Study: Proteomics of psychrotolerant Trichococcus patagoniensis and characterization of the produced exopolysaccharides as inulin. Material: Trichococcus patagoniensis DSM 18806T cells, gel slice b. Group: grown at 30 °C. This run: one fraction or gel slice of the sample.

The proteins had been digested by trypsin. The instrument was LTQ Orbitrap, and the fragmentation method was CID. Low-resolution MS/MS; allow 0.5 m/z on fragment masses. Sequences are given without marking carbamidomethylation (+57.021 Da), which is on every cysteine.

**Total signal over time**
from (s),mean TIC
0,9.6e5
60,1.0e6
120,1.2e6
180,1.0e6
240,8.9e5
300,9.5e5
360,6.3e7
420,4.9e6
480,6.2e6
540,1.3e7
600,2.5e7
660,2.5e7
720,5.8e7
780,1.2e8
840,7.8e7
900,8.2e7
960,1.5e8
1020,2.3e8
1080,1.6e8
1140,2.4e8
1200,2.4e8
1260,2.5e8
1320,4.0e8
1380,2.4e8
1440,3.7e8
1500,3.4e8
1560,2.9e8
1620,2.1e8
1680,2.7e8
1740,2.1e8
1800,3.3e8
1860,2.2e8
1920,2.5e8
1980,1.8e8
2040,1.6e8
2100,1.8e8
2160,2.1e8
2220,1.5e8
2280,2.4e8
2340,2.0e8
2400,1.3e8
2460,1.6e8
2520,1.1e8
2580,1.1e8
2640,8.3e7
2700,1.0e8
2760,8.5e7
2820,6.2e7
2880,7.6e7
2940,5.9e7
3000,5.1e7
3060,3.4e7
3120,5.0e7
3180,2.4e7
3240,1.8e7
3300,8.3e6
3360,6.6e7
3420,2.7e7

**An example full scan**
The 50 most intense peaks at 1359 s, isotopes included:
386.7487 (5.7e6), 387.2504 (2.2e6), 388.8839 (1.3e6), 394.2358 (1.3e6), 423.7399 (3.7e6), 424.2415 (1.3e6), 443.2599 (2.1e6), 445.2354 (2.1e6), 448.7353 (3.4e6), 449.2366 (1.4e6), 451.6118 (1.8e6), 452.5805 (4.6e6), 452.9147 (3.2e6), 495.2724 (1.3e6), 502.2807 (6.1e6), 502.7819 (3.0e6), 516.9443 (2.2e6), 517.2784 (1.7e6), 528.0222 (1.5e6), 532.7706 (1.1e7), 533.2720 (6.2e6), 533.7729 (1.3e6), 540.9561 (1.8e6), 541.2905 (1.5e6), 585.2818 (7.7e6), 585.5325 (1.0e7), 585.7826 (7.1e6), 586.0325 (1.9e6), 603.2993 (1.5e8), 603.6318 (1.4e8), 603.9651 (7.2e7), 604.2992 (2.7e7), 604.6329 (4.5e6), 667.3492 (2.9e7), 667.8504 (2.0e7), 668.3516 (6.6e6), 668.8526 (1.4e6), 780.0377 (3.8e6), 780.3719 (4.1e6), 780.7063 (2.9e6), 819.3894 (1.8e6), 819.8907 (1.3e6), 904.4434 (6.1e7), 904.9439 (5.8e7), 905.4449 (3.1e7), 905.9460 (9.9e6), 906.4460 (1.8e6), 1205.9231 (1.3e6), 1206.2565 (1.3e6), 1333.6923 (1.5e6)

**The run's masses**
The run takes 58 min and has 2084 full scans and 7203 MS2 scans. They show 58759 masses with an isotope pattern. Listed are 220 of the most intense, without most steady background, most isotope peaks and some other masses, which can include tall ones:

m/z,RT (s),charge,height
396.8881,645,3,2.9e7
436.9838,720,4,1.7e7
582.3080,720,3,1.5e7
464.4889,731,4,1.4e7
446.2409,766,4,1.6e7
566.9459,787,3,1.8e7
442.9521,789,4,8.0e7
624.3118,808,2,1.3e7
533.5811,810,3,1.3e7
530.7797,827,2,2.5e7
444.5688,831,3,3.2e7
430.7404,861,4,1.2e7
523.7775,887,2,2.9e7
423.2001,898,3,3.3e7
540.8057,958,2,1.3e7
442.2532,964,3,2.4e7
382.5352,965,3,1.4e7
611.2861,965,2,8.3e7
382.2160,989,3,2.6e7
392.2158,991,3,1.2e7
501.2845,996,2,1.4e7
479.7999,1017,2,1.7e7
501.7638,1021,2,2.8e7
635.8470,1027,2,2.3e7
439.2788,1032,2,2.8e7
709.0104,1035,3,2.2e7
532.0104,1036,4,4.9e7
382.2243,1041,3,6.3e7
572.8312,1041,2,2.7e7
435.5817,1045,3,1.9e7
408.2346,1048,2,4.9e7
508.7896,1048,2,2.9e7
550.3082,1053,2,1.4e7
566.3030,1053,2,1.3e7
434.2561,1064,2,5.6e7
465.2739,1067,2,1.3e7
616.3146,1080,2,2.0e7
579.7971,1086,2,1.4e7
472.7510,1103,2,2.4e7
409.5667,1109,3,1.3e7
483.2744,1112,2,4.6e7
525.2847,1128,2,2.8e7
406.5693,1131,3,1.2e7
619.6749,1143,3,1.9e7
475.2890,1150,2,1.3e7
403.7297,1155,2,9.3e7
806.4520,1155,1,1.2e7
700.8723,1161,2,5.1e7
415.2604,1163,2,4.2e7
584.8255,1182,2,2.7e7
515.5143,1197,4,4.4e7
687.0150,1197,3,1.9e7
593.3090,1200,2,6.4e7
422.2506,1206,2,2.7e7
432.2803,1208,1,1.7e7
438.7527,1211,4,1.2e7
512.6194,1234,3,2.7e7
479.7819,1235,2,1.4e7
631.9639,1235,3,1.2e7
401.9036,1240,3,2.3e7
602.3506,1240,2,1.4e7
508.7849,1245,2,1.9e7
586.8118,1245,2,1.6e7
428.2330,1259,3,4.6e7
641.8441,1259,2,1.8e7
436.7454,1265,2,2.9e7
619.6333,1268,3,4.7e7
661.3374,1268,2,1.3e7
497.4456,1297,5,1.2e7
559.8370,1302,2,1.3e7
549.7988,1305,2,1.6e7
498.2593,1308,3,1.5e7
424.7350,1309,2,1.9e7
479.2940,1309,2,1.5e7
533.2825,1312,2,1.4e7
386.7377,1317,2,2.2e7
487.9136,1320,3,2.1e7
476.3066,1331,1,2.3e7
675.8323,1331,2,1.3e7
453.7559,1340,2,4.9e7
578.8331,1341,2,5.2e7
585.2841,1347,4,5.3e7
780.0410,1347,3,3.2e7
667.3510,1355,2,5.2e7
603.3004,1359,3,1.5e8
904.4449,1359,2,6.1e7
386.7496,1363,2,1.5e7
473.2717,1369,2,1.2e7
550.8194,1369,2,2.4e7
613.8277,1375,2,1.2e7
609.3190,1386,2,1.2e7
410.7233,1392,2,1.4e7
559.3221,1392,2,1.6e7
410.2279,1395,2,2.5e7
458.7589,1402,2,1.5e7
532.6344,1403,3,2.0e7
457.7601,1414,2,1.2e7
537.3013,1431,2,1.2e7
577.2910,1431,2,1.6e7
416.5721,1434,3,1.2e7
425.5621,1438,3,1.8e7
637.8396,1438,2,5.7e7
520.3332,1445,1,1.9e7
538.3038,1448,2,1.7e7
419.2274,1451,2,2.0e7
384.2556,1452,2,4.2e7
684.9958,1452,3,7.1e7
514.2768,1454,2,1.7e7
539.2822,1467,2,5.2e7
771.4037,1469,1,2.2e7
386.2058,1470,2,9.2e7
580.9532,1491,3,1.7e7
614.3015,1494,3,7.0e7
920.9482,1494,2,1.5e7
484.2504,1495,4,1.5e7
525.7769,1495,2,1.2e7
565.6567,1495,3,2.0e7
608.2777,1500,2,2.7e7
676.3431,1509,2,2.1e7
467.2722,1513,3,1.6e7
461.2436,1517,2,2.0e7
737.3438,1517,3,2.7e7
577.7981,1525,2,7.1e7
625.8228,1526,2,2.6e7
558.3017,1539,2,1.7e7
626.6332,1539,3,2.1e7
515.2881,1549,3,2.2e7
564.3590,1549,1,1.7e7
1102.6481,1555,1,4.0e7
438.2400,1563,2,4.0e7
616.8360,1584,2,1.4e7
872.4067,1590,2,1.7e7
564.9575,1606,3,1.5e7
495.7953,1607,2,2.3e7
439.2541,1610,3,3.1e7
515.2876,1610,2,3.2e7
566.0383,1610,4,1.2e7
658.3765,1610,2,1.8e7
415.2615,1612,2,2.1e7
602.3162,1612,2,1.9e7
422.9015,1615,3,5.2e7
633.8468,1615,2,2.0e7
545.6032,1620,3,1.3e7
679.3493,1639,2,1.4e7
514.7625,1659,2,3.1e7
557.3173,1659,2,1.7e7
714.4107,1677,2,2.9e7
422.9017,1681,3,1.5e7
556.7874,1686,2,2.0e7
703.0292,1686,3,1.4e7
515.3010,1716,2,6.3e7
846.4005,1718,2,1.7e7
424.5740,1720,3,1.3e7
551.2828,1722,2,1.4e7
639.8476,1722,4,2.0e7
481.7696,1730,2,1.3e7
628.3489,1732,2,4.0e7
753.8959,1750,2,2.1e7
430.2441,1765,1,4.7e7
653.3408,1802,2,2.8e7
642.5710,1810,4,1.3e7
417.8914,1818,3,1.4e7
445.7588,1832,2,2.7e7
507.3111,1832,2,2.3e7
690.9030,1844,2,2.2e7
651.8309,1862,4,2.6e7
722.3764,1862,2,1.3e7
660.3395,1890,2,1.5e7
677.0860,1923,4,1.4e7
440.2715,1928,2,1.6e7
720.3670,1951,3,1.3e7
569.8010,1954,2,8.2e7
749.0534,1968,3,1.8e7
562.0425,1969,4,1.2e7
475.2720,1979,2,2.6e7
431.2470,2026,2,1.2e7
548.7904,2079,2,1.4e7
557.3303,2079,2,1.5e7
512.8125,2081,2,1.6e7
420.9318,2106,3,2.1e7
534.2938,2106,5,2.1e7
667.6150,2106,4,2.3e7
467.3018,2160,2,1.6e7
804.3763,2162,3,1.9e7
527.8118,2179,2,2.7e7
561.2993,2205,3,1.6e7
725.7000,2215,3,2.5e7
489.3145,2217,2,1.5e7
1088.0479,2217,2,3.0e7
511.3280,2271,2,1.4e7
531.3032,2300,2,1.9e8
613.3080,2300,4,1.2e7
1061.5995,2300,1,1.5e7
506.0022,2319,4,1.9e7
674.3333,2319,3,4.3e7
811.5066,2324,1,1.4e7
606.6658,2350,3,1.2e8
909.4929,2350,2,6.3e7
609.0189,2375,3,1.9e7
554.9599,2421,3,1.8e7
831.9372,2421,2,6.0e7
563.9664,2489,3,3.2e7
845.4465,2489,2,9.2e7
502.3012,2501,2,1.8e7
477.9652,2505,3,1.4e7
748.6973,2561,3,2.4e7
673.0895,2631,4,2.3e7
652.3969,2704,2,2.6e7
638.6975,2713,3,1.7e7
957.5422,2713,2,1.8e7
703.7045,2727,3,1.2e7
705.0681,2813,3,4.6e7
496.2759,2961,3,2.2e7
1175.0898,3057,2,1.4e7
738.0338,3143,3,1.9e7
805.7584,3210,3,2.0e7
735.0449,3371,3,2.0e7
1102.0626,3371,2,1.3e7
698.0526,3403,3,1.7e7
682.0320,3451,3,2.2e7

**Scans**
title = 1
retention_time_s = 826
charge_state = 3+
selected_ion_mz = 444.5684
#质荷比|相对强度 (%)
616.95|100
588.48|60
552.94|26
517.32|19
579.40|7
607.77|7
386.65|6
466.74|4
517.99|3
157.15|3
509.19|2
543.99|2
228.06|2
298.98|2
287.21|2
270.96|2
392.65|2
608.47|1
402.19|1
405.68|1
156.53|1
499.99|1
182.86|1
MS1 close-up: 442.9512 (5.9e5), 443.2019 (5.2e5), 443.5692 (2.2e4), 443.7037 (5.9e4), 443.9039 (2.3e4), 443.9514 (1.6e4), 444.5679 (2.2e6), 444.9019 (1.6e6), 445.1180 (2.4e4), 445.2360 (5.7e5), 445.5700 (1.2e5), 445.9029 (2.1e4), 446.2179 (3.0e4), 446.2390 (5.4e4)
Fragment matches: 466.74 [y7++], 517.32 [y8++], 552.94 [y9++], 588.48 [y10++], 616.95 [y11++], 228.06 [b3], 298.98 [b4], 607.77 [y11-H2O++]
Top hit: VGAATETELRER (confident, 99%)
From: Chaperonin GroEL (groEL, A0A2T5I8C0)

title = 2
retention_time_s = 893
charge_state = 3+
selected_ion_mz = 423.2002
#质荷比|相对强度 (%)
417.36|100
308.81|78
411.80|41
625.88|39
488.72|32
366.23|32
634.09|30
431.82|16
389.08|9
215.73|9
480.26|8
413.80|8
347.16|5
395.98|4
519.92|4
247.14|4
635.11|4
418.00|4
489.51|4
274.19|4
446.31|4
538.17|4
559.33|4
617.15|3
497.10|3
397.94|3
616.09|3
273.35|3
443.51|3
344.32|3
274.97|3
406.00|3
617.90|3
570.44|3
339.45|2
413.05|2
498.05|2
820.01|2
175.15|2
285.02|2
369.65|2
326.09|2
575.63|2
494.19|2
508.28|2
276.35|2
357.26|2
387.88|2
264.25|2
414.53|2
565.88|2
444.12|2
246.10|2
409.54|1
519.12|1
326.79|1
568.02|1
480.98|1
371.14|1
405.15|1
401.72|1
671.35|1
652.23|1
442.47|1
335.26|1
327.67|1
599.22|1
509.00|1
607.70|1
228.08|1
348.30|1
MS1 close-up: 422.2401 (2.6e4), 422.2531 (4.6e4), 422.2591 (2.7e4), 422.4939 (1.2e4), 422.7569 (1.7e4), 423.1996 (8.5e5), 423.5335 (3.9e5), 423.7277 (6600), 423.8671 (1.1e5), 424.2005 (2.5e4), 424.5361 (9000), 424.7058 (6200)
Fragment matches: 175.15 [y1], 215.73 [y3++], 308.81 [y5++], 366.23 [y6++], 431.82 [y7++], 488.72 [y8++], 570.44 [y9++], 389.08 [b3-NH3], 417.36 [p-H2O+++]
Top hit: QYNMDADRVR (confident, 99%)
From: Trigger factor (tig, A0A2T5ILQ5)

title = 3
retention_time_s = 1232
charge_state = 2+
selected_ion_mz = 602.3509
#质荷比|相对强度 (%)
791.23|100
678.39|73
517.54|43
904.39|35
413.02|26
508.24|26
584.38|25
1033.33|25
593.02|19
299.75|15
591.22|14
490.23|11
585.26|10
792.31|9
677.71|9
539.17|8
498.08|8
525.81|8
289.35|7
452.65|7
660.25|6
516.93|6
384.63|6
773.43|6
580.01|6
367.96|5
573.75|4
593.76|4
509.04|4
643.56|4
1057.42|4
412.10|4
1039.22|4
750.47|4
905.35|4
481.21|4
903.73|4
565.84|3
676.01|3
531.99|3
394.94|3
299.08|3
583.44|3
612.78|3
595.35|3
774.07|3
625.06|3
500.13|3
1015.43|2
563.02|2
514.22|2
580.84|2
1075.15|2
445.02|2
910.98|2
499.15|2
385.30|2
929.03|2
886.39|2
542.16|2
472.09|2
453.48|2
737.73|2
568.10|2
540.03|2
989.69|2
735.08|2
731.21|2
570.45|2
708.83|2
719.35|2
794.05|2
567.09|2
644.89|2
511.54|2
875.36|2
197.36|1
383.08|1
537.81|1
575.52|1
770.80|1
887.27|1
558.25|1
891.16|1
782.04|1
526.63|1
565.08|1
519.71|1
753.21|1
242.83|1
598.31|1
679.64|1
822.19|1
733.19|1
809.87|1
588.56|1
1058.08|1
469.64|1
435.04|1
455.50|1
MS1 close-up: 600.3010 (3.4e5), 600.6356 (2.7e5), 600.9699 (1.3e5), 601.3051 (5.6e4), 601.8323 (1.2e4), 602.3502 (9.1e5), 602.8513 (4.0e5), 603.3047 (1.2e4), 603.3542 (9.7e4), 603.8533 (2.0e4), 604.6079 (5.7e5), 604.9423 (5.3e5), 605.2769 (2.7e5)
Fragment matches: 490.23 [y5], 591.22 [y6], 678.39 [y7], 791.23 [y8], 904.39 [y9], 452.65 [y9++], 1033.33 [y10], 517.54 [y10++], 573.75 [y11++], 299.75 [b3], 413.02 [b4], 1057.42 [b11], 660.25 [y7-H2O], 773.43 [y8-H2O], 1015.43 [y10-H2O], 394.94 [b4-H2O], 508.24 [b5-H2O], 498.08 [a5], 593.02 [p-H2O++], 509.04 [b5-H2O isotope], 792.31 [y8 isotope], 905.35 [y9 isotope]
Top hit: GIEIISTGGTKK (confident, 99%)
From: Bifunctional purine biosynthesis protein PurH (purH, A0A2T5III6)

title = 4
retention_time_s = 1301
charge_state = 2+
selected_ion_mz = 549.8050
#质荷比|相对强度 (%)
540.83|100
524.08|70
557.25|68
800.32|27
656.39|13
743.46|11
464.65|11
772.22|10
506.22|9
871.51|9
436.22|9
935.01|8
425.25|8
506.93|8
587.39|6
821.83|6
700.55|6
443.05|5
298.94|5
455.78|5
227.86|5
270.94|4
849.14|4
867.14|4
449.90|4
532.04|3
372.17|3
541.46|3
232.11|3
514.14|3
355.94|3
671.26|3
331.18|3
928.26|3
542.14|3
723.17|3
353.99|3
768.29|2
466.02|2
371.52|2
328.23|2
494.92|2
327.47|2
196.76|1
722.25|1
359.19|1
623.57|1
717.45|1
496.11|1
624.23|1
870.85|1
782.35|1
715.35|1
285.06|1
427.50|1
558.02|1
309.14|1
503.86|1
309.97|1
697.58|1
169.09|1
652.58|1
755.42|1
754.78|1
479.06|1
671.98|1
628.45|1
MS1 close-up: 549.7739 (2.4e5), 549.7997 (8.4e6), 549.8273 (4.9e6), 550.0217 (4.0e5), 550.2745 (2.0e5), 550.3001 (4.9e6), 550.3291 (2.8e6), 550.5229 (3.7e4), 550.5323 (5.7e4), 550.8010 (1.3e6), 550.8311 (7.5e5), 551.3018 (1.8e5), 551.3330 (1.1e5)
Fragment matches: 232.11 [y2], 331.18 [y3], 557.25 [y5], 656.39 [y6], 743.46 [y7], 372.17 [y7++], 800.32 [y8], 871.51 [y9], 436.22 [y9++], 928.26 [y10], 464.65 [y10++], 227.86 [b3], 298.94 [b4], 355.94 [b5], 542.14 [b7], 768.29 [b9], 425.25 [b6-H2O], 524.08 [b7-H2O], 270.94 [a4], 514.14 [a7], 540.83 [p-H2O++]
Top hit: GLGAGSVPEVGR (probable, 90%)
From: Cell division protein FtsZ (ftsZ, A0A2T5IR51)

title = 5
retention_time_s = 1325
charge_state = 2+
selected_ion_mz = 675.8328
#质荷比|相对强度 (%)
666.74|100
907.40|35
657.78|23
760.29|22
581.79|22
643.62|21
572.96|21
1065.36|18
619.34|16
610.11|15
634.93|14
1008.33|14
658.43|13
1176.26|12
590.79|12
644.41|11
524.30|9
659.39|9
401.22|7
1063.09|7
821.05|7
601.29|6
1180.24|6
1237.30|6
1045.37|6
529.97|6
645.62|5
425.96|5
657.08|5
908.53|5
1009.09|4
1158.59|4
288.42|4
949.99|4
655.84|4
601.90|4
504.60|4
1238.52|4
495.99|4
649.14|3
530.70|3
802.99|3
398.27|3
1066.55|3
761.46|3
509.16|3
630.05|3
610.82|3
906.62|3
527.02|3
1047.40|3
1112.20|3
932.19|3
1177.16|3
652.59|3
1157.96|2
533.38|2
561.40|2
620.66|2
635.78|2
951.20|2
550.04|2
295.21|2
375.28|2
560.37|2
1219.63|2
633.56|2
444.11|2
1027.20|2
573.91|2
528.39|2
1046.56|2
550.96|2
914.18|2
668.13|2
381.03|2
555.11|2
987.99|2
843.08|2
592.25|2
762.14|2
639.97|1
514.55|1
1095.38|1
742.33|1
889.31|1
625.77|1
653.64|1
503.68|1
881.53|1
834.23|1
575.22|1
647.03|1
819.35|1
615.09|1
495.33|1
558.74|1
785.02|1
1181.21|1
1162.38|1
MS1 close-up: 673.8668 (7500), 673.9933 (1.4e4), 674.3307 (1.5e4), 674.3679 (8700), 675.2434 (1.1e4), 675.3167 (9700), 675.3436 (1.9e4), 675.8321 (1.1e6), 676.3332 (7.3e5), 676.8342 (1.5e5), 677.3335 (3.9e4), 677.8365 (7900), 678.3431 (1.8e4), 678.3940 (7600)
Fragment matches: 401.22 [y3], 760.29 [y6], 907.40 [y7], 1008.33 [y8], 1065.36 [y9], 1180.24 [y10], 590.79 [y10++], 1237.30 [y11], 619.34 [y11++], 821.05 [b8], 1176.26 [b11], 1047.40 [y9-H2O], 524.30 [y9-H2O++], 581.79 [y10-H2O++], 610.11 [y11-H2O++], 425.96 [b5-H2O], 572.96 [b6-H2O], 802.99 [b8-H2O], 932.19 [b9-H2O], 1045.37 [b10-H2O], 666.74 [p-H2O++], 573.91 [b6-H2O isotope], 761.46 [y6 isotope], 908.53 [y7 isotope], 1046.56 [b10-H2O isotope], 1066.55 [y9 isotope], 1177.16 [b11 isotope], 1181.21 [y10 isotope]
Top hit: IGDGTM[Oxidation]TEEIIR (confident, 99%)
From: Formate acetyltransferase (C8U37_10827, A0A2T5IKY9)

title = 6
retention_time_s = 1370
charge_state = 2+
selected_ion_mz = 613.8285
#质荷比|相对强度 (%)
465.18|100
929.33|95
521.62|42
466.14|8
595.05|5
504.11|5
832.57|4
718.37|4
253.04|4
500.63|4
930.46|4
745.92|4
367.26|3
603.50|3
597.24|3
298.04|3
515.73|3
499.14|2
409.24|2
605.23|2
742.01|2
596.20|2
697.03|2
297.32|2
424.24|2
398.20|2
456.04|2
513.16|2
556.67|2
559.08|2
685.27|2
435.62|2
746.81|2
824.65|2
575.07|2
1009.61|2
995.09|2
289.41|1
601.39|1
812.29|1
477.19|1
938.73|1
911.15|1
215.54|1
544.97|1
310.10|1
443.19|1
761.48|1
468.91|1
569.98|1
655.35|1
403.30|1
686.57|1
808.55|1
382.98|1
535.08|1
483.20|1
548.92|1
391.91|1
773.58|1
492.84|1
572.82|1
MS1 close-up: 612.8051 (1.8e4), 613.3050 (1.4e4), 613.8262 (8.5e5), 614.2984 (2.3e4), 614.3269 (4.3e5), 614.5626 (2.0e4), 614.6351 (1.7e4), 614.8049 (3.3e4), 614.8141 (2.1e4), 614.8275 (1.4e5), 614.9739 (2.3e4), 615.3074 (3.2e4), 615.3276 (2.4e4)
Fragment matches: 504.11 [y5], 718.37 [y7], 929.33 [y9], 465.18 [y9++], 521.62 [y10++], 298.04 [b3], 367.26 [a4], 930.46 [y9 isotope]
Top hit: IAIPNDVTNGGR (confident, 99%)
From: Lipoprotein (C8U37_11718, A0A2T5IF33)

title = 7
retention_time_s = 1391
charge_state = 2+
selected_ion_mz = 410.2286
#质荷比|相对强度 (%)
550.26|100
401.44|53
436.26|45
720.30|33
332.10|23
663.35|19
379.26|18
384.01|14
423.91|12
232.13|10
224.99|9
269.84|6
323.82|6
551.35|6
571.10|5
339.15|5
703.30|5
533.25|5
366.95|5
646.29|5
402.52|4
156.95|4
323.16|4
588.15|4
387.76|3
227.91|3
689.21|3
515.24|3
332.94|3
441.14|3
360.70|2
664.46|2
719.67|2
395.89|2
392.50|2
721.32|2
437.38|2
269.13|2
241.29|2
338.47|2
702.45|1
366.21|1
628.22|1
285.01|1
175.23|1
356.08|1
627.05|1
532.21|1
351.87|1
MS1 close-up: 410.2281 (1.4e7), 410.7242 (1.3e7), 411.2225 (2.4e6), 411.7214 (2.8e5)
Fragment matches: 232.13 [y2], 379.26 [y3], 436.26 [y4], 550.26 [y5], 663.35 [y6], 332.10 [y6++], 720.30 [y7], 360.70 [y7++], 384.01 [b4], 441.14 [b5], 588.15 [b6], 533.25 [y5-NH3], 646.29 [y6-NH3], 703.30 [y7-NH3], 401.44 [p-H2O++], 437.38 [y4 isotope], 551.35 [y5 isotope], 664.46 [y6 isotope], 721.32 [y7 isotope]
Top hit: VGINGFGR (confident, 99%)
From: Glyceraldehyde-3-phosphate dehydrogenase (C8U37_105161, A0A2T5IN64)

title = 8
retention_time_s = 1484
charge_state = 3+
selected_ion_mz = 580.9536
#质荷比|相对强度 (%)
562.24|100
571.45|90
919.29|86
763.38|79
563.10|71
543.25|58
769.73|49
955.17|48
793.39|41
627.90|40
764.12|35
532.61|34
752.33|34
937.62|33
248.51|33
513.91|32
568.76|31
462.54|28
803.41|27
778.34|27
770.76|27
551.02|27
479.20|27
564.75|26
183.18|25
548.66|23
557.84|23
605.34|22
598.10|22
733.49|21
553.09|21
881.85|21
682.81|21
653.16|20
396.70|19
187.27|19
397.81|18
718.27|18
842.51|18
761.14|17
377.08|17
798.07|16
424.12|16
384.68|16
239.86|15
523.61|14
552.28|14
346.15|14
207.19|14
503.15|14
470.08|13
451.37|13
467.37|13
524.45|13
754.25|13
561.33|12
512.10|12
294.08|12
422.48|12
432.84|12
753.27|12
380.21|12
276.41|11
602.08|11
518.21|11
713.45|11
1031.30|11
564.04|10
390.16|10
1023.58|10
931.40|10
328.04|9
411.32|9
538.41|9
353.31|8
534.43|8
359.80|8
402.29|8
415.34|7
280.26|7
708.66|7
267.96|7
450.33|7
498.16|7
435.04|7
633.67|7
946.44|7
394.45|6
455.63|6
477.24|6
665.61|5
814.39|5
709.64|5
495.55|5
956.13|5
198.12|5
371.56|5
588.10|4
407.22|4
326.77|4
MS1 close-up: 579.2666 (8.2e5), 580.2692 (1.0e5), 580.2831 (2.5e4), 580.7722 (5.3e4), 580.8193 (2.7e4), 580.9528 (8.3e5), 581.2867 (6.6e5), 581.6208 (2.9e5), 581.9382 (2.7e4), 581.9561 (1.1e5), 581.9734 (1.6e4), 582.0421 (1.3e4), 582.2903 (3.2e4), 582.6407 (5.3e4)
Fragment matches: 605.34 [y5], 718.27 [y6], 470.08 [y8++], 518.21 [y9++], 764.12 [y14++], 803.41 [b8], 402.29 [b8++], 1023.58 [b10], 568.76 [b11++], 733.49 [b14++], 798.07 [b15++]
Top hit: DVDPHAAPGYIETVEK (probable, 90%)
From: 2,3-bisphosphoglycerate-independent phosphoglycerate mutase (gpmI, A0A2T5IN72)

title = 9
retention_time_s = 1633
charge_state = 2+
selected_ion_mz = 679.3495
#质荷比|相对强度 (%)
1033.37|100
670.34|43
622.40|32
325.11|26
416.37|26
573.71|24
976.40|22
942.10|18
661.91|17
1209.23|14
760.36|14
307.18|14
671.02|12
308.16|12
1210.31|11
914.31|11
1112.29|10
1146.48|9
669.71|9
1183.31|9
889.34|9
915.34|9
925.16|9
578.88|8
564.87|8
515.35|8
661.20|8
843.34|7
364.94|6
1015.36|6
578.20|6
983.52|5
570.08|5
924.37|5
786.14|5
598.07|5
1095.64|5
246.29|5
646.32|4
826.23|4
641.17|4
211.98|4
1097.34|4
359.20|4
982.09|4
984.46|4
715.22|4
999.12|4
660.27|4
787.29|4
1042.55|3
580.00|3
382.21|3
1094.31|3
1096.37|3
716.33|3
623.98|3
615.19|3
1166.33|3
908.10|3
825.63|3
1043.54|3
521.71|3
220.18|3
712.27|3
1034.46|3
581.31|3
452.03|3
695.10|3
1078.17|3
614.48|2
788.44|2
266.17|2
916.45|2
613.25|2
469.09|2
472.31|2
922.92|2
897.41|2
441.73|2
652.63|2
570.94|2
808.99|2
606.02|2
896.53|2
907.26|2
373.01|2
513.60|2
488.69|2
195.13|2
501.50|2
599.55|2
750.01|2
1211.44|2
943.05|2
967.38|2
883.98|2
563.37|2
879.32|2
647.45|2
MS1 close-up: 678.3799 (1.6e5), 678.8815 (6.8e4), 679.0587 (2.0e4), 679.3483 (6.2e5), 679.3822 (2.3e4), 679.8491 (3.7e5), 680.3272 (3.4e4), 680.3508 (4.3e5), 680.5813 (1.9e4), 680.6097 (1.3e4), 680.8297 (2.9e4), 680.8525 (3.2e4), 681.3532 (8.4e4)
Fragment matches: 359.20 [y3], 515.35 [y5], 646.32 [y6], 760.36 [y7], 889.34 [y8], 976.40 [y9], 1033.37 [y10], 1146.48 [y11], 573.71 [y11++], 622.40 [y12++], 211.98 [b2], 325.11 [b3], 382.21 [b4], 469.09 [b5], 712.27 [b7], 843.34 [b8], 1112.29 [b11], 1015.36 [y10-H2O], 564.87 [y11-H2O++], 307.18 [b3-H2O], 452.03 [b5-NH3], 826.23 [b8-NH3], 924.37 [b9-H2O], 914.31 [a9], 670.34 [p-H2O++], 671.02 [p-NH3++], 647.45 [y6 isotope], 1034.46 [y10 isotope]
Top hit: NPIGSENMVGLAR (confident, 99%)
From: Adenylosuccinate lyase (C8U37_11340, A0A2T5IIG7)

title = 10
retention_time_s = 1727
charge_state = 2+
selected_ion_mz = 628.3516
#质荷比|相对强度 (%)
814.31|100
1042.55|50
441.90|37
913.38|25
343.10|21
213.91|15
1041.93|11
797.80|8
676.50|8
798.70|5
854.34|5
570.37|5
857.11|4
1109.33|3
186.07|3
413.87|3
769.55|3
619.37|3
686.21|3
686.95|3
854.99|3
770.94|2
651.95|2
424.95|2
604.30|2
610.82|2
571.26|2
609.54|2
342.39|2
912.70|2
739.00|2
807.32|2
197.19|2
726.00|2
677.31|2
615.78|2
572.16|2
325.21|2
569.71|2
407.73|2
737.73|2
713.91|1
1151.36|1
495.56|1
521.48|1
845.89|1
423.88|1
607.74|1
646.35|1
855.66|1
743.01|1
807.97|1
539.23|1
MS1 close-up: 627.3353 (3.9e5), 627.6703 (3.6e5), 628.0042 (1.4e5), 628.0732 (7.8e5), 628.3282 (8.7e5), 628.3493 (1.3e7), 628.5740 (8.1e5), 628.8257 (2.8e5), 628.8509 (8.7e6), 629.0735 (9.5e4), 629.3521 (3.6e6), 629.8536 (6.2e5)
Fragment matches: 604.30 [y5], 814.31 [y7], 913.38 [y8], 1042.55 [y9], 213.91 [b2], 343.10 [b3], 441.90 [b4], 1109.33 [b10], 424.95 [b4-NH3], 186.07 [a2], 619.37 [p-H2O++]
Top hit: NVEVPISQLEK (confident, 99%)
From: Glutamine synthetase (C8U37_111101, A0A2T5IJL2)

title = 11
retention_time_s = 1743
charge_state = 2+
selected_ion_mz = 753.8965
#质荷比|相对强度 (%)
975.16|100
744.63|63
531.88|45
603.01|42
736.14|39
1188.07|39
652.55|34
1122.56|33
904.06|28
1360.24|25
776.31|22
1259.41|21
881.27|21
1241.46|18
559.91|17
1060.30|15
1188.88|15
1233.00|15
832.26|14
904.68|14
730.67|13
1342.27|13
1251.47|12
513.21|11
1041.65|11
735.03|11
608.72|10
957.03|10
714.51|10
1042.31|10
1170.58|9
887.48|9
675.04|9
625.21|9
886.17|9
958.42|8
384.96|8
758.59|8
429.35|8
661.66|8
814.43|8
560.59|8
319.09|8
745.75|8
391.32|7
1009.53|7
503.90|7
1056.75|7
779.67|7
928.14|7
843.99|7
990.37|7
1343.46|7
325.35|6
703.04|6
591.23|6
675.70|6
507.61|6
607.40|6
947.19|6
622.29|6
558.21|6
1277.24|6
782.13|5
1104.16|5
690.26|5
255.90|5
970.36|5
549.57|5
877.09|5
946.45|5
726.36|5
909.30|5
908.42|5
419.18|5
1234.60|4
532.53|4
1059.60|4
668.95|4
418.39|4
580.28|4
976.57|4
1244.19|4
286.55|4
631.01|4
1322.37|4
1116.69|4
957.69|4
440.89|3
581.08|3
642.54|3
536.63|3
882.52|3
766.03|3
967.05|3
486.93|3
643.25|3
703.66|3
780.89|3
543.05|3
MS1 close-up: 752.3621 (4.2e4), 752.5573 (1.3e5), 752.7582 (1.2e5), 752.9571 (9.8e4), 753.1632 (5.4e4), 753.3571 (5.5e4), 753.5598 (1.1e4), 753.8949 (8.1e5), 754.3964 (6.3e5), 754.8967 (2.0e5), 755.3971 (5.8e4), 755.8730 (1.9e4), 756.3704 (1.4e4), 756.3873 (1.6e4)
Fragment matches: 319.09 [y3], 559.91 [y5], 675.04 [y6], 776.31 [y7], 904.06 [y8], 975.16 [y9], 1122.56 [y10], 1251.47 [y11], 1322.37 [y12], 255.90 [b3], 384.96 [b4], 531.88 [b5], 603.01 [b6], 832.26 [b8], 947.19 [b9], 1060.30 [b10], 1259.41 [b12], 1360.24 [b13], 543.05 [y5-NH3], 886.17 [y8-H2O], 1042.31 [b10-H2O], 1241.46 [b12-H2O], 744.63 [p-H2O++]
Top hit: ALAEFAQTDLQATK (confident, 99%)
From: Amino acid/amide ABC transporter substrate-binding protein (HAAT family) (C8U37_106109, A0A2T5IMD8)

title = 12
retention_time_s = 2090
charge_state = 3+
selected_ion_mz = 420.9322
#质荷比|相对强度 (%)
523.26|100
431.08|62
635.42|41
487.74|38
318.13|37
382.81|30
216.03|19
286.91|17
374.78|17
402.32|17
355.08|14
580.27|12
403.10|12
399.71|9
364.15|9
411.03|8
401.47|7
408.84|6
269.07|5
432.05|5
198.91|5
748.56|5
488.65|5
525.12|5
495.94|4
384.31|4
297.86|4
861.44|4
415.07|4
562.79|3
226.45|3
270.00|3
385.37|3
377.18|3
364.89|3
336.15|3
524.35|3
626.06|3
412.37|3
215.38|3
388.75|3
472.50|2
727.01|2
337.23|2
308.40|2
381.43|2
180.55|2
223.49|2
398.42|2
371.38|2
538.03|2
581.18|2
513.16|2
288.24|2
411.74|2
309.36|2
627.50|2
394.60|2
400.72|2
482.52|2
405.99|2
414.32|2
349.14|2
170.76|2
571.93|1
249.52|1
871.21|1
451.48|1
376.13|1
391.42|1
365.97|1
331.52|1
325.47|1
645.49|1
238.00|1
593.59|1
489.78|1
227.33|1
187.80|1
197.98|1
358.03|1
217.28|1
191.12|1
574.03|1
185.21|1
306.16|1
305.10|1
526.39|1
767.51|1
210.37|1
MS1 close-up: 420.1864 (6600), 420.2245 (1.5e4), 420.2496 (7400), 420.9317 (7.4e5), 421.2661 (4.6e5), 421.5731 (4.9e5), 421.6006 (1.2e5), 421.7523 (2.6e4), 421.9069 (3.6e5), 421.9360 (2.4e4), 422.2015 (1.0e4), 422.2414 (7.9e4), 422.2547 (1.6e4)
Fragment matches: 635.42 [y5], 318.13 [y5++], 748.56 [y6], 374.78 [y6++], 861.44 [y7], 523.26 [y9++], 580.27 [y10++], 216.03 [b2], 286.91 [b3], 384.31 [y3-NH3], 431.08 [b8++ or y7++], 487.74 [y8++ or b9++]
Top hit: TNAILLPHIIR (confident, 99%)
From: Aldehyde-alcohol dehydrogenase (C8U37_1337, A0A2T5I843)

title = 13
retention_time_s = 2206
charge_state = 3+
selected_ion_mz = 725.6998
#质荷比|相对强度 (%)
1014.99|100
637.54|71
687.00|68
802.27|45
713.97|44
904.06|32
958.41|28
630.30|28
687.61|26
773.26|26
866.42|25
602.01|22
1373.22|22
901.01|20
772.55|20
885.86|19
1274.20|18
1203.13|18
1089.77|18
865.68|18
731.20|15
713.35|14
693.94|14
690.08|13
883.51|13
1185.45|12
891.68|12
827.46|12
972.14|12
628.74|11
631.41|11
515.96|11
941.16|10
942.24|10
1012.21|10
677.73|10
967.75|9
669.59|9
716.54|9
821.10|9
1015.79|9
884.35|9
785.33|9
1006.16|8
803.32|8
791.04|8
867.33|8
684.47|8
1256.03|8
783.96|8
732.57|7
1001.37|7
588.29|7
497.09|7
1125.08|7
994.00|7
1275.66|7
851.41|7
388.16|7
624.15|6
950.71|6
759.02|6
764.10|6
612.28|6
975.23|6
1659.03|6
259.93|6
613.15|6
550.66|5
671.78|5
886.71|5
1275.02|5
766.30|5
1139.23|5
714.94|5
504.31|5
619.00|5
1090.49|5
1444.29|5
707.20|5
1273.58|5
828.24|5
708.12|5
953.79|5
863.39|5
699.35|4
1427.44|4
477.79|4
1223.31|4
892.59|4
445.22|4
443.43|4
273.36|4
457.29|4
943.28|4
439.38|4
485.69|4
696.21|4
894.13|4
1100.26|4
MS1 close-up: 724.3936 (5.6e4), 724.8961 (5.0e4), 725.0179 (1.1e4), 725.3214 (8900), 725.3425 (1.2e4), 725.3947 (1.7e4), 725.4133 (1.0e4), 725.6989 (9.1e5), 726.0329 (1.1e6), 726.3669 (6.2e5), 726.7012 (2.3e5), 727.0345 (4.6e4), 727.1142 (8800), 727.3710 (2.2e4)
Fragment matches: 259.93 [y2], 515.96 [y5], 630.30 [y6], 731.20 [y7], 802.27 [y8], 972.14 [y10], 619.00 [b6], 690.08 [b7], 791.04 [b8], 904.06 [b9], 975.23 [b10], 1203.13 [b12], 602.01 [b12++], 1274.20 [b13], 637.54 [b13++], 1373.22 [b14], 687.00 [b14++], 1444.29 [b15], 773.26 [b16++], 865.68 [b18++], 894.13 [b19++], 958.41 [b20++], 1014.99 [b21++], 891.68 [y18-H2O++], 628.74 [b13-H2O++], 764.10 [b16-H2O++], 821.10 [b17-H2O++], 713.97 [b15-H2O++ or y7-NH3], 901.01 [y18++ or y9], 631.41 [y6 isotope], 803.32 [y8 isotope], 1275.02 [b13 isotope]
Top hit: SGETEDATIADIAVATNAGQIK (confident, 99%)
From: Enolase (eno, A0A2T5IN80)

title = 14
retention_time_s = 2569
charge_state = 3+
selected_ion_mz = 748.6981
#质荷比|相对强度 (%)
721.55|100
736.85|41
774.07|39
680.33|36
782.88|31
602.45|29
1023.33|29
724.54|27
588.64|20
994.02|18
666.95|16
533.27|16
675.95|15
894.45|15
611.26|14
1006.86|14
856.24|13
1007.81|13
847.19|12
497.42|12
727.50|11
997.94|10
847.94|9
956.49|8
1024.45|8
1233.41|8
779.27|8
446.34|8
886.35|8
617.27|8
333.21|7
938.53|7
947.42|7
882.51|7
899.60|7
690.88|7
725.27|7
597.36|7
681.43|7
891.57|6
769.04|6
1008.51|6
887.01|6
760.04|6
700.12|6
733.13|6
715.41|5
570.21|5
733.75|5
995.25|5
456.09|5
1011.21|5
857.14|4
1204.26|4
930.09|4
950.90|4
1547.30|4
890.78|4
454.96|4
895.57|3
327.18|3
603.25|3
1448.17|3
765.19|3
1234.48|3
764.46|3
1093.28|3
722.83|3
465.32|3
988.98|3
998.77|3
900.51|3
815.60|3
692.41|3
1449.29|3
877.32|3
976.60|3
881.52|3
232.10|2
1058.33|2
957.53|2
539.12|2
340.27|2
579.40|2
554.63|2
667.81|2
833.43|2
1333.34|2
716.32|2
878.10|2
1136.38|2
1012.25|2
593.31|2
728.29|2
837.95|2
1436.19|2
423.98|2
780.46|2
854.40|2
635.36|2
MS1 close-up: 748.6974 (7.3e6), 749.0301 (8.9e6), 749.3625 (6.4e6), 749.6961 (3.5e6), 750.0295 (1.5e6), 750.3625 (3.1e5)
Fragment matches: 232.10 [y2], 333.21 [y3], 446.34 [y4], 533.27 [y5], 680.33 [y6], 779.27 [y7], 894.45 [y8], 1023.33 [y9], 617.27 [y11++], 690.88 [y12++], 764.46 [y13++], 886.35 [y15++], 570.21 [b5], 611.26 [b10++], 675.95 [b11++], 782.88 [b13++], 856.24 [b14++], 956.49 [b16++], 1006.86 [b17++], 327.18 [b3-H2O], 497.42 [b8-H2O++], 602.45 [b10-H2O++], 724.54 [b12-H2O++], 774.07 [b13-H2O++], 997.94 [b17-H2O++], 847.19 [b7-NH3 or b14-H2O++], 681.43 [y6 isotope], 780.46 [y7 isotope], 895.57 [y8 isotope], 1024.45 [y9 isotope]
Top hit: QTDKPFM[Oxidation]M[Oxidation]PIEDVFSITGR (confident, 99%)
From: Elongation factor Tu (tuf, A0A2T5IP87)

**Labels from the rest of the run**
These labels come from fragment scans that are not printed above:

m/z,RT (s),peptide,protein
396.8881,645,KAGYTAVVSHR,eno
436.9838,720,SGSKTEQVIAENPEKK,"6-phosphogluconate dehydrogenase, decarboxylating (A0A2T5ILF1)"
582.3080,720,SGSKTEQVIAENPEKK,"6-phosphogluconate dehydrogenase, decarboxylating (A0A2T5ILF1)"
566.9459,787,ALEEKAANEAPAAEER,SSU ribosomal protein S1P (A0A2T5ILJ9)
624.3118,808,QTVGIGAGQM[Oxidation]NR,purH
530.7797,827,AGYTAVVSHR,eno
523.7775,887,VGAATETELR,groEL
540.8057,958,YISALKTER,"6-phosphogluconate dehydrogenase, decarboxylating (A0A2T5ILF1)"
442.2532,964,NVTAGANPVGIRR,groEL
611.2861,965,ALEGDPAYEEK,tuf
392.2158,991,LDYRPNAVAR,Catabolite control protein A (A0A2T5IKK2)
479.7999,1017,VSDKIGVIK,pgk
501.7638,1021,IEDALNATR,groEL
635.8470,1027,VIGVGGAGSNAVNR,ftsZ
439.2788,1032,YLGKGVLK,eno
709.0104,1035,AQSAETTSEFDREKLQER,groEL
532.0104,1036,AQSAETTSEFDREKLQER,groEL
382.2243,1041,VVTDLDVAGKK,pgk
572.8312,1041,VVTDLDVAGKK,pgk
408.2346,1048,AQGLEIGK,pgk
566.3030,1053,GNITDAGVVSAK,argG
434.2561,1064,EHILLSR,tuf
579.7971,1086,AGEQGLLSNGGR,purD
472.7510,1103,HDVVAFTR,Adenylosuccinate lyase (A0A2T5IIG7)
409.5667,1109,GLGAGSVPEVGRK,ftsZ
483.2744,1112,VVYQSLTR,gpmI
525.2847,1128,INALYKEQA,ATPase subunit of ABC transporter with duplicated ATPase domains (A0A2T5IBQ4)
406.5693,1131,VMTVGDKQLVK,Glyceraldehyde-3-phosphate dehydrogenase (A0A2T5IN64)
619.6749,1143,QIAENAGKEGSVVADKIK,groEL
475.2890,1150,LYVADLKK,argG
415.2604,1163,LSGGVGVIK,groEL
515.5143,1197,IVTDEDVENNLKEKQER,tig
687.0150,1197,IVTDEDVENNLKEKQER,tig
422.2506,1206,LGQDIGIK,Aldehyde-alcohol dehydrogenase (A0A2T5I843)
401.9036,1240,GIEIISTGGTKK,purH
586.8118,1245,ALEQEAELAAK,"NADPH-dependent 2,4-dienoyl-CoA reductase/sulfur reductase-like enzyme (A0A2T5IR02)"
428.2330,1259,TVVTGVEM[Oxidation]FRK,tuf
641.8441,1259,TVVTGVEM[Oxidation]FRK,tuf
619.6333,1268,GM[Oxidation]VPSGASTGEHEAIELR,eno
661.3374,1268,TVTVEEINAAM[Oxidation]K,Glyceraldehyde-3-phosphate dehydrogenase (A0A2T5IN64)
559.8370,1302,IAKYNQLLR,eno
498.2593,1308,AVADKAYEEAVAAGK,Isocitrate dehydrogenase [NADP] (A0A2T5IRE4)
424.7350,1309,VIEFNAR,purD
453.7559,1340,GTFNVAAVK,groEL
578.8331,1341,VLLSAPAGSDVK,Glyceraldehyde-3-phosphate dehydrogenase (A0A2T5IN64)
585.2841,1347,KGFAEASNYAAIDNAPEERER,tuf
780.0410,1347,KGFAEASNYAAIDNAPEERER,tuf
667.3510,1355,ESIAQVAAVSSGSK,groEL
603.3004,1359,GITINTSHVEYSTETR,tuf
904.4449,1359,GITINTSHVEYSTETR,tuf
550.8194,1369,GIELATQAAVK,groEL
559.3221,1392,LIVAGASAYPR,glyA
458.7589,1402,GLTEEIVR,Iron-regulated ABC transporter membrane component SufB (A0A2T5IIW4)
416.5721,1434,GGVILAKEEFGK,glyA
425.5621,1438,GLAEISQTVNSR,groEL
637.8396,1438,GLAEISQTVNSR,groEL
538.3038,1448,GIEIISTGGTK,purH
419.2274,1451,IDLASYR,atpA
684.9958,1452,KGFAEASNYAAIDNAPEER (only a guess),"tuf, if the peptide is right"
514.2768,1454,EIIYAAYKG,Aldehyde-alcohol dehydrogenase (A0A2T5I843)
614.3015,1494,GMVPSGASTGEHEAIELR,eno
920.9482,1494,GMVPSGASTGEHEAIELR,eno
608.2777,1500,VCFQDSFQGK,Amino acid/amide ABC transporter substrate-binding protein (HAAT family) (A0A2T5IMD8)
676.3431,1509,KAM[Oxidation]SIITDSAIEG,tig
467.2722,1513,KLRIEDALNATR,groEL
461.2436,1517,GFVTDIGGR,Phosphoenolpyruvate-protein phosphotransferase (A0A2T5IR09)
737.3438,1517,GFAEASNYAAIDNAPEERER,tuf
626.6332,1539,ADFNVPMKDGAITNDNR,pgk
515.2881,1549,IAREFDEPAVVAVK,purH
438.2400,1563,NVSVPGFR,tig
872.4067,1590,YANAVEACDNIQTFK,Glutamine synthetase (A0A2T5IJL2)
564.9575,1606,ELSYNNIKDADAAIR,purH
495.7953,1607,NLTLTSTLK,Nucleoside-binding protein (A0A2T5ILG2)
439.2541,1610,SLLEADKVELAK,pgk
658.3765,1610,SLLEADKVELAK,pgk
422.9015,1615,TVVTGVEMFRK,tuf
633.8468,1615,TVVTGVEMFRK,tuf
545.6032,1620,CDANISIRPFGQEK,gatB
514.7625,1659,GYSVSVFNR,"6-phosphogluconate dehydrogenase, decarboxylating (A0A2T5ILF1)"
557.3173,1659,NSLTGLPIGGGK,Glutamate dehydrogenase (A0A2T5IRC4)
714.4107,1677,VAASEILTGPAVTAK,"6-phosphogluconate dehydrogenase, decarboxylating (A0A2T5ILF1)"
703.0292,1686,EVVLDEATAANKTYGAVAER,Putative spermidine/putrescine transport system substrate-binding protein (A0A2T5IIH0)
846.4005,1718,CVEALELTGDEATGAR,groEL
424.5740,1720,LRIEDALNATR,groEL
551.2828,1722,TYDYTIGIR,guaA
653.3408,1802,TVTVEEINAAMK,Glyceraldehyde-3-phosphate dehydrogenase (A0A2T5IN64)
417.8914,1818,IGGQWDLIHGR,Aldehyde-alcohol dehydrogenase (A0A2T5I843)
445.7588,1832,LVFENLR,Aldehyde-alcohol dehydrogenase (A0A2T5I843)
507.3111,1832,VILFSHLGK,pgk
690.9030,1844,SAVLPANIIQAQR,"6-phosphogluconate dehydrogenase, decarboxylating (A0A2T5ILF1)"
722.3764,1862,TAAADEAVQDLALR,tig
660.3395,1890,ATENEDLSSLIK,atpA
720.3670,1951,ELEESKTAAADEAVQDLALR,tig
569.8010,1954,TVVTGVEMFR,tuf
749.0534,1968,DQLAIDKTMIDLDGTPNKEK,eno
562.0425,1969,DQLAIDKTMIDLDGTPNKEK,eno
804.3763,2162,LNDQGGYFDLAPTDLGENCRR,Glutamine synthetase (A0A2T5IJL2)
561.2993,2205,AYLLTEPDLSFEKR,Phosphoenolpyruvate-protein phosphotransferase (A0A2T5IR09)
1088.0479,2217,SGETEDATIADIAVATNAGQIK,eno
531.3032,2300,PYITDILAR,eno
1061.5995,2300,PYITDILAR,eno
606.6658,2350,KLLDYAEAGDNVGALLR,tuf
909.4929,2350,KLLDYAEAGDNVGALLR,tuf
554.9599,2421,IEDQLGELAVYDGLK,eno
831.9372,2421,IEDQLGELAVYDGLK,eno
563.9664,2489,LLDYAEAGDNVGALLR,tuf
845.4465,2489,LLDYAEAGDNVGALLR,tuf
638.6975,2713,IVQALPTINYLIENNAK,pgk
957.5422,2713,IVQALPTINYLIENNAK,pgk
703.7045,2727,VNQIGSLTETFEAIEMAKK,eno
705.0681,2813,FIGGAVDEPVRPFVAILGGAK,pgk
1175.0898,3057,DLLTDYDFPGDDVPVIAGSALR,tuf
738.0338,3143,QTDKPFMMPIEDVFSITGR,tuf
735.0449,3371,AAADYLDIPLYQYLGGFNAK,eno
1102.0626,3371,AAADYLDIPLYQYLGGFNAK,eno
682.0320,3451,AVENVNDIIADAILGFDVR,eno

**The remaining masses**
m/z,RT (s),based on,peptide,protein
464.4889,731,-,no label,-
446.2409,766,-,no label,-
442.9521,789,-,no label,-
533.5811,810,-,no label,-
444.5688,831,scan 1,VGAATETELRER,groEL
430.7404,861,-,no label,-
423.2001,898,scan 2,QYNMDADRVR,tig
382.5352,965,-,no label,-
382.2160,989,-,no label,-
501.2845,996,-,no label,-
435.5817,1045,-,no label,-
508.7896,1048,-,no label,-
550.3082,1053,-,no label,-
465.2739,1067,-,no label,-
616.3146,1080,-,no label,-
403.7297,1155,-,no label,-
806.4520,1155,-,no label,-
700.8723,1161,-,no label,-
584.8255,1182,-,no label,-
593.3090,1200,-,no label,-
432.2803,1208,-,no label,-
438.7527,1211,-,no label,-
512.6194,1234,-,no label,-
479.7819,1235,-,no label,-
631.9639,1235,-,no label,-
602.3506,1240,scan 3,GIEIISTGGTKK,purH
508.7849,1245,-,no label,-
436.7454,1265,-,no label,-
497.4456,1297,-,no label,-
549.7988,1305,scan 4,GLGAGSVPEVGR,ftsZ
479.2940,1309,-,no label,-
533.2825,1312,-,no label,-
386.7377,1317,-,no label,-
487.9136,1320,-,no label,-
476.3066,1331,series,"probably a PEG-type polymer or detergent, in a series 44.026 Da apart in neutral mass",-
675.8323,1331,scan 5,IGDGTM[Oxidation]TEEIIR,Formate acetyltransferase (A0A2T5IKY9)
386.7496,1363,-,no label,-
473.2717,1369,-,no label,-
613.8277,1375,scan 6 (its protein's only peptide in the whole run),IAIPNDVTNGGR,Lipoprotein (A0A2T5IF33) (rests on one peptide)
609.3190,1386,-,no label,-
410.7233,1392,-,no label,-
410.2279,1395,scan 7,VGINGFGR,Glyceraldehyde-3-phosphate dehydrogenase (A0A2T5IN64)
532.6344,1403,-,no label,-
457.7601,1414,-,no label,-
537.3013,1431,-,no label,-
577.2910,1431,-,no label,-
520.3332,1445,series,"probably a PEG-type polymer or detergent, in a series 44.026 Da apart in neutral mass",-
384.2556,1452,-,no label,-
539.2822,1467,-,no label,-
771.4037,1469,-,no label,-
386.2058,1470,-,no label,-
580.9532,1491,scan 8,DVDPHAAPGYIETVEK,gpmI
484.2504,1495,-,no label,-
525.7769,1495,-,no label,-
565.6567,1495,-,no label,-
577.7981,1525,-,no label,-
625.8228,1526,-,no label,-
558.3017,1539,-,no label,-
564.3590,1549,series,"probably a PEG-type polymer or detergent, in a series 44.026 Da apart in neutral mass",-
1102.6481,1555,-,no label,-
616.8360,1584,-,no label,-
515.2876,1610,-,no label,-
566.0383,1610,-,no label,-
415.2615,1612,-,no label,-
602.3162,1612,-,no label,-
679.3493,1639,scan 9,NPIGSENMVGLAR,Adenylosuccinate lyase (A0A2T5IIG7)
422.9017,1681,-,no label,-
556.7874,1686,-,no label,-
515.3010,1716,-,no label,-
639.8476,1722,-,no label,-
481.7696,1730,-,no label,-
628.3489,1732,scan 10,NVEVPISQLEK,Glutamine synthetase (A0A2T5IJL2)
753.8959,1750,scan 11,ALAEFAQTDLQATK,Amino acid/amide ABC transporter substrate-binding protein (HAAT family) (A0A2T5IMD8)
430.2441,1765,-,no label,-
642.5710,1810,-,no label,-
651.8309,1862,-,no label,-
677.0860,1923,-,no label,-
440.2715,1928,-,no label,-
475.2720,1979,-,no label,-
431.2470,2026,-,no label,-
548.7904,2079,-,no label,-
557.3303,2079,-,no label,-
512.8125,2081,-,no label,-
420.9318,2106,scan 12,TNAILLPHIIR,Aldehyde-alcohol dehydrogenase (A0A2T5I843)
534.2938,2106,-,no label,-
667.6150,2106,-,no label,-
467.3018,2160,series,"probably a PEG-type polymer or detergent, in a series 44.026 Da apart in neutral mass",-
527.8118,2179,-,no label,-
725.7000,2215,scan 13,SGETEDATIADIAVATNAGQIK,eno
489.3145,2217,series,"probably a PEG-type polymer or detergent, in a series 44.026 Da apart in neutral mass",-
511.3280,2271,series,"probably a PEG-type polymer or detergent, in a series 44.026 Da apart in neutral mass",-
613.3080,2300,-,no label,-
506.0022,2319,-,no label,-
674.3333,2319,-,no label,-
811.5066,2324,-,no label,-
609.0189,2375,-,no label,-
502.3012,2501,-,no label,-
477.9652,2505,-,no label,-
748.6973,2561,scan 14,QTDKPFM[Oxidation]M[Oxidation]PIEDVFSITGR,tuf
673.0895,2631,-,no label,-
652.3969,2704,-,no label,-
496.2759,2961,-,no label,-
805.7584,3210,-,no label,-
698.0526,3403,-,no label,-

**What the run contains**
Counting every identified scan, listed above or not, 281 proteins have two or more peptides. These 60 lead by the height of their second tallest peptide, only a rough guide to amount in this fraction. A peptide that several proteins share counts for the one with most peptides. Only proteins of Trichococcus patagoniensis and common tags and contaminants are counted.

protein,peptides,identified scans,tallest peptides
"Elongation factor Tu (tuf, A0A2T5IP87)",41,119,1.8e8 1.5e8 1.2e8
"Enolase (eno, A0A2T5IN80)",50,106,1.9e8 6.0e7 4.7e7
"Chaperonin GroEL (groEL, A0A2T5I8C0)",53,80,5.7e7 5.2e7 4.9e7
"Phosphoglycerate kinase (pgk, A0A2T5IN96)",28,48,4.9e7 4.6e7 3.1e7
"Trigger factor (tig, A0A2T5ILQ5)",29,54,4.0e7 3.3e7 2.1e7
"6-phosphogluconate dehydrogenase, decarboxylating (C8U37_10721, A0A2T5ILF1)",32,48,3.1e7 2.9e7 2.2e7
"Glyceraldehyde-3-phosphate dehydrogenase (C8U37_105161, A0A2T5IN64)",22,36,5.2e7 2.8e7 2.5e7
"Aldehyde-alcohol dehydrogenase (C8U37_1337, A0A2T5I843)",53,86,2.7e7 2.7e7 2.1e7
"Adenylosuccinate lyase (C8U37_11340, A0A2T5IIG7)",27,45,2.4e7 2.4e7 1.4e7
"Bifunctional purine biosynthesis protein PurH (purH, A0A2T5III6)",24,45,2.3e7 2.2e7 1.7e7
"Amino acid/amide ABC transporter substrate-binding protein (HAAT family) (C8U37_106109, A0A2T5IMD8)",11,14,2.7e7 2.1e7 3.5e6
"Glutamine synthetase (C8U37_111101, A0A2T5IJL2)",20,34,4.0e7 1.9e7 1.7e7
"2,3-bisphosphoglycerate-independent phosphoglycerate mutase (gpmI, A0A2T5IN72)",31,54,4.6e7 1.8e7 1.7e7
"Phosphoenolpyruvate-protein phosphotransferase (C8U37_10192, A0A2T5IR09)",31,52,2.0e7 1.6e7 7.0e6
"Cell division protein FtsZ (ftsZ, A0A2T5IR51)",20,27,2.3e7 1.6e7 1.3e7
"ATP synthase subunit alpha (atpA, A0A2T5IN56)",14,23,2.0e7 1.5e7 1.1e7
"Phosphoribosylamine--glycine ligase (purD, A0A2T5IIJ8)",15,24,1.9e7 1.4e7 6.5e6
"Formate acetyltransferase (C8U37_10827, A0A2T5IKY9)",29,50,2.8e7 1.3e7 8.2e6
"Argininosuccinate synthase (argG, A0A2T5IMJ8)",14,18,1.3e7 1.3e7 5.8e6
"Threonine synthase (C8U37_11926, A0A2T5IDU3)",21,30,1.6e7 1.2e7 4.5e6
"Serine hydroxymethyltransferase (glyA, A0A2T5IN50)",18,25,1.6e7 1.2e7 3.9e6
"GMP synthase [glutamine-hydrolyzing] (guaA, A0A2T5IMV0)",28,42,1.4e7 1.1e7 8.1e6
"SSU ribosomal protein S1P (C8U37_10772, A0A2T5ILJ9)",26,33,1.8e7 1.1e7 5.6e6
"Aspartyl/glutamyl-tRNA(Asn/Gln) amidotransferase subunit B (gatB, A0A2T5IMB8)",20,33,1.3e7 1.1e7 1.1e7
"Isocitrate dehydrogenase [NADP] (C8U37_101225, A0A2T5IRE4)",14,16,1.5e7 1.1e7 4.1e6
"Homoserine dehydrogenase (C8U37_10196, A0A2T5IR10)",18,24,1.1e7 1.0e7 4.1e6
"Nucleoside-binding protein (C8U37_10728, A0A2T5ILG2)",6,7,2.3e7 9.3e6 1.5e6
"Pyruvate kinase (C8U37_10753, A0A2T5ILI6)",28,37,9.3e6 9.2e6 6.7e6
"Iron-regulated ABC transporter membrane component SufB (C8U37_11210, A0A2T5IIW4)",26,42,1.5e7 9.1e6 7.1e6
"Glutamate dehydrogenase (C8U37_101216, A0A2T5IRC4)",16,26,1.7e7 9.0e6 6.5e6
"DNA-directed RNA polymerase subunit alpha (rpoA, A0A2T5IP77)",13,16,1.0e7 9.0e6 8.8e6
"ATPase subunit of ABC transporter with duplicated ATPase domains (C8U37_1239, A0A2T5IBQ4)",27,42,2.8e7 8.6e6 5.0e6
"ATP synthase subunit beta (atpD, A0A2T5IN88)",18,23,1.3e7 8.5e6 8.3e6
"phosphoglucomutase (alpha-D-glucose-1,6-bisphosphate-dependent) (C8U37_10249, A0A2T5IQ57)",16,19,9.7e6 8.5e6 3.0e6
"Inosine-5'-monophosphate dehydrogenase (guaB, A0A2T5IIF9)",31,45,9.2e6 8.3e6 8.1e6
"DEAD-box ATP-dependent RNA helicase CshA (cshA, A0A2T5IF61)",27,37,1.1e7 8.1e6 7.0e6
"Phosphoglucosamine mutase (glmM, A0A2T5INY0)",14,19,8.3e6 7.9e6 5.6e6
"Ribonuclease Y (rny, A0A2T5ILG4)",14,22,8.5e6 7.7e6 3.0e6
"Ribosome-binding ATPase YchF (ychF, A0A2T5IIE0)",16,22,9.3e6 7.5e6 7.2e6
"Chaperone protein DnaK (dnaK, A0A2T5ILN3)",17,25,7.5e6 7.4e6 6.0e6
"Formate--tetrahydrofolate ligase (fhs, A0A2T5IKT3)",13,15,9.9e6 7.2e6 5.1e6
"Acetate kinase (ackA, A0A2T5IR71)",20,38,1.1e7 6.9e6 3.9e6
"ATP-dependent protease ATPase subunit HslU (hslU, A0A2T5IKV0)",21,24,6.8e6 6.6e6 3.7e6
"Phosphoserine aminotransferase (serC, A0A2T5IN74)",16,27,7.7e6 6.2e6 4.4e6
"Glucose-6-phosphate isomerase (pgi, A0A2T5IJ61)",20,29,1.0e7 6.0e6 5.7e6
"Dihydrolipoyl dehydrogenase (C8U37_101220, A0A2T5IRC5)",10,11,7.2e6 6.0e6 4.9e6
"Proline--tRNA ligase (proS, A0A2T5I971)",20,24,7.6e6 5.5e6 4.6e6
"ATP-dependent Clp protease ATP-binding subunit ClpX (clpX, A0A2T5ILN0)",10,11,5.9e6 5.2e6 5.1e6
"V-type ATP synthase beta chain (atpB, A0A2T5IRH0)",16,21,8.4e6 4.9e6 4.1e6
"trans-2-enoyl-CoA reductase (NAD(+)) (C8U37_11826, A0A2T5IEH6)",17,19,6.1e6 4.8e6 3.8e6
"Aspartate-semialdehyde dehydrogenase (asd, A0A2T5IRF1)",11,14,6.7e6 4.8e6 1.3e6
"6-phospho-beta-glucosidase (C8U37_104112, A0A2T5INR2)",14,17,5.4e6 4.6e6 4.2e6
"Mannose-1-phosphate guanylyltransferase (C8U37_10250, A0A2T5IQ47)",11,16,8.0e6 4.6e6 3.7e6
"Catabolite control protein A (C8U37_109115, A0A2T5IKK2)",17,28,1.2e7 4.4e6 4.0e6
"Amidophosphoribosyltransferase (purF, A0A2T5IIH2)",11,13,9.2e6 4.3e6 3.5e6
"Glutamyl-tRNA(Gln) amidotransferase subunit A (gatA, A0A2T5IMB0)",19,27,8.2e6 4.2e6 2.6e6
"Aspartokinase (C8U37_105124, A0A2T5IN30)",20,23,6.4e6 4.2e6 4.0e6
"Glutamate synthase (NADH) small subunit (C8U37_10540, A0A2T5IMU9)",21,27,4.1e6 4.0e6 2.9e6
"Elongation factor Ts (tsf, A0A2T5IK99)",4,4,4.6e6 3.9e6 1.5e5
"Fe-S cluster assembly protein SufD (C8U37_1127, A0A2T5IIV9)",11,13,5.0e6 3.8e6 3.0e6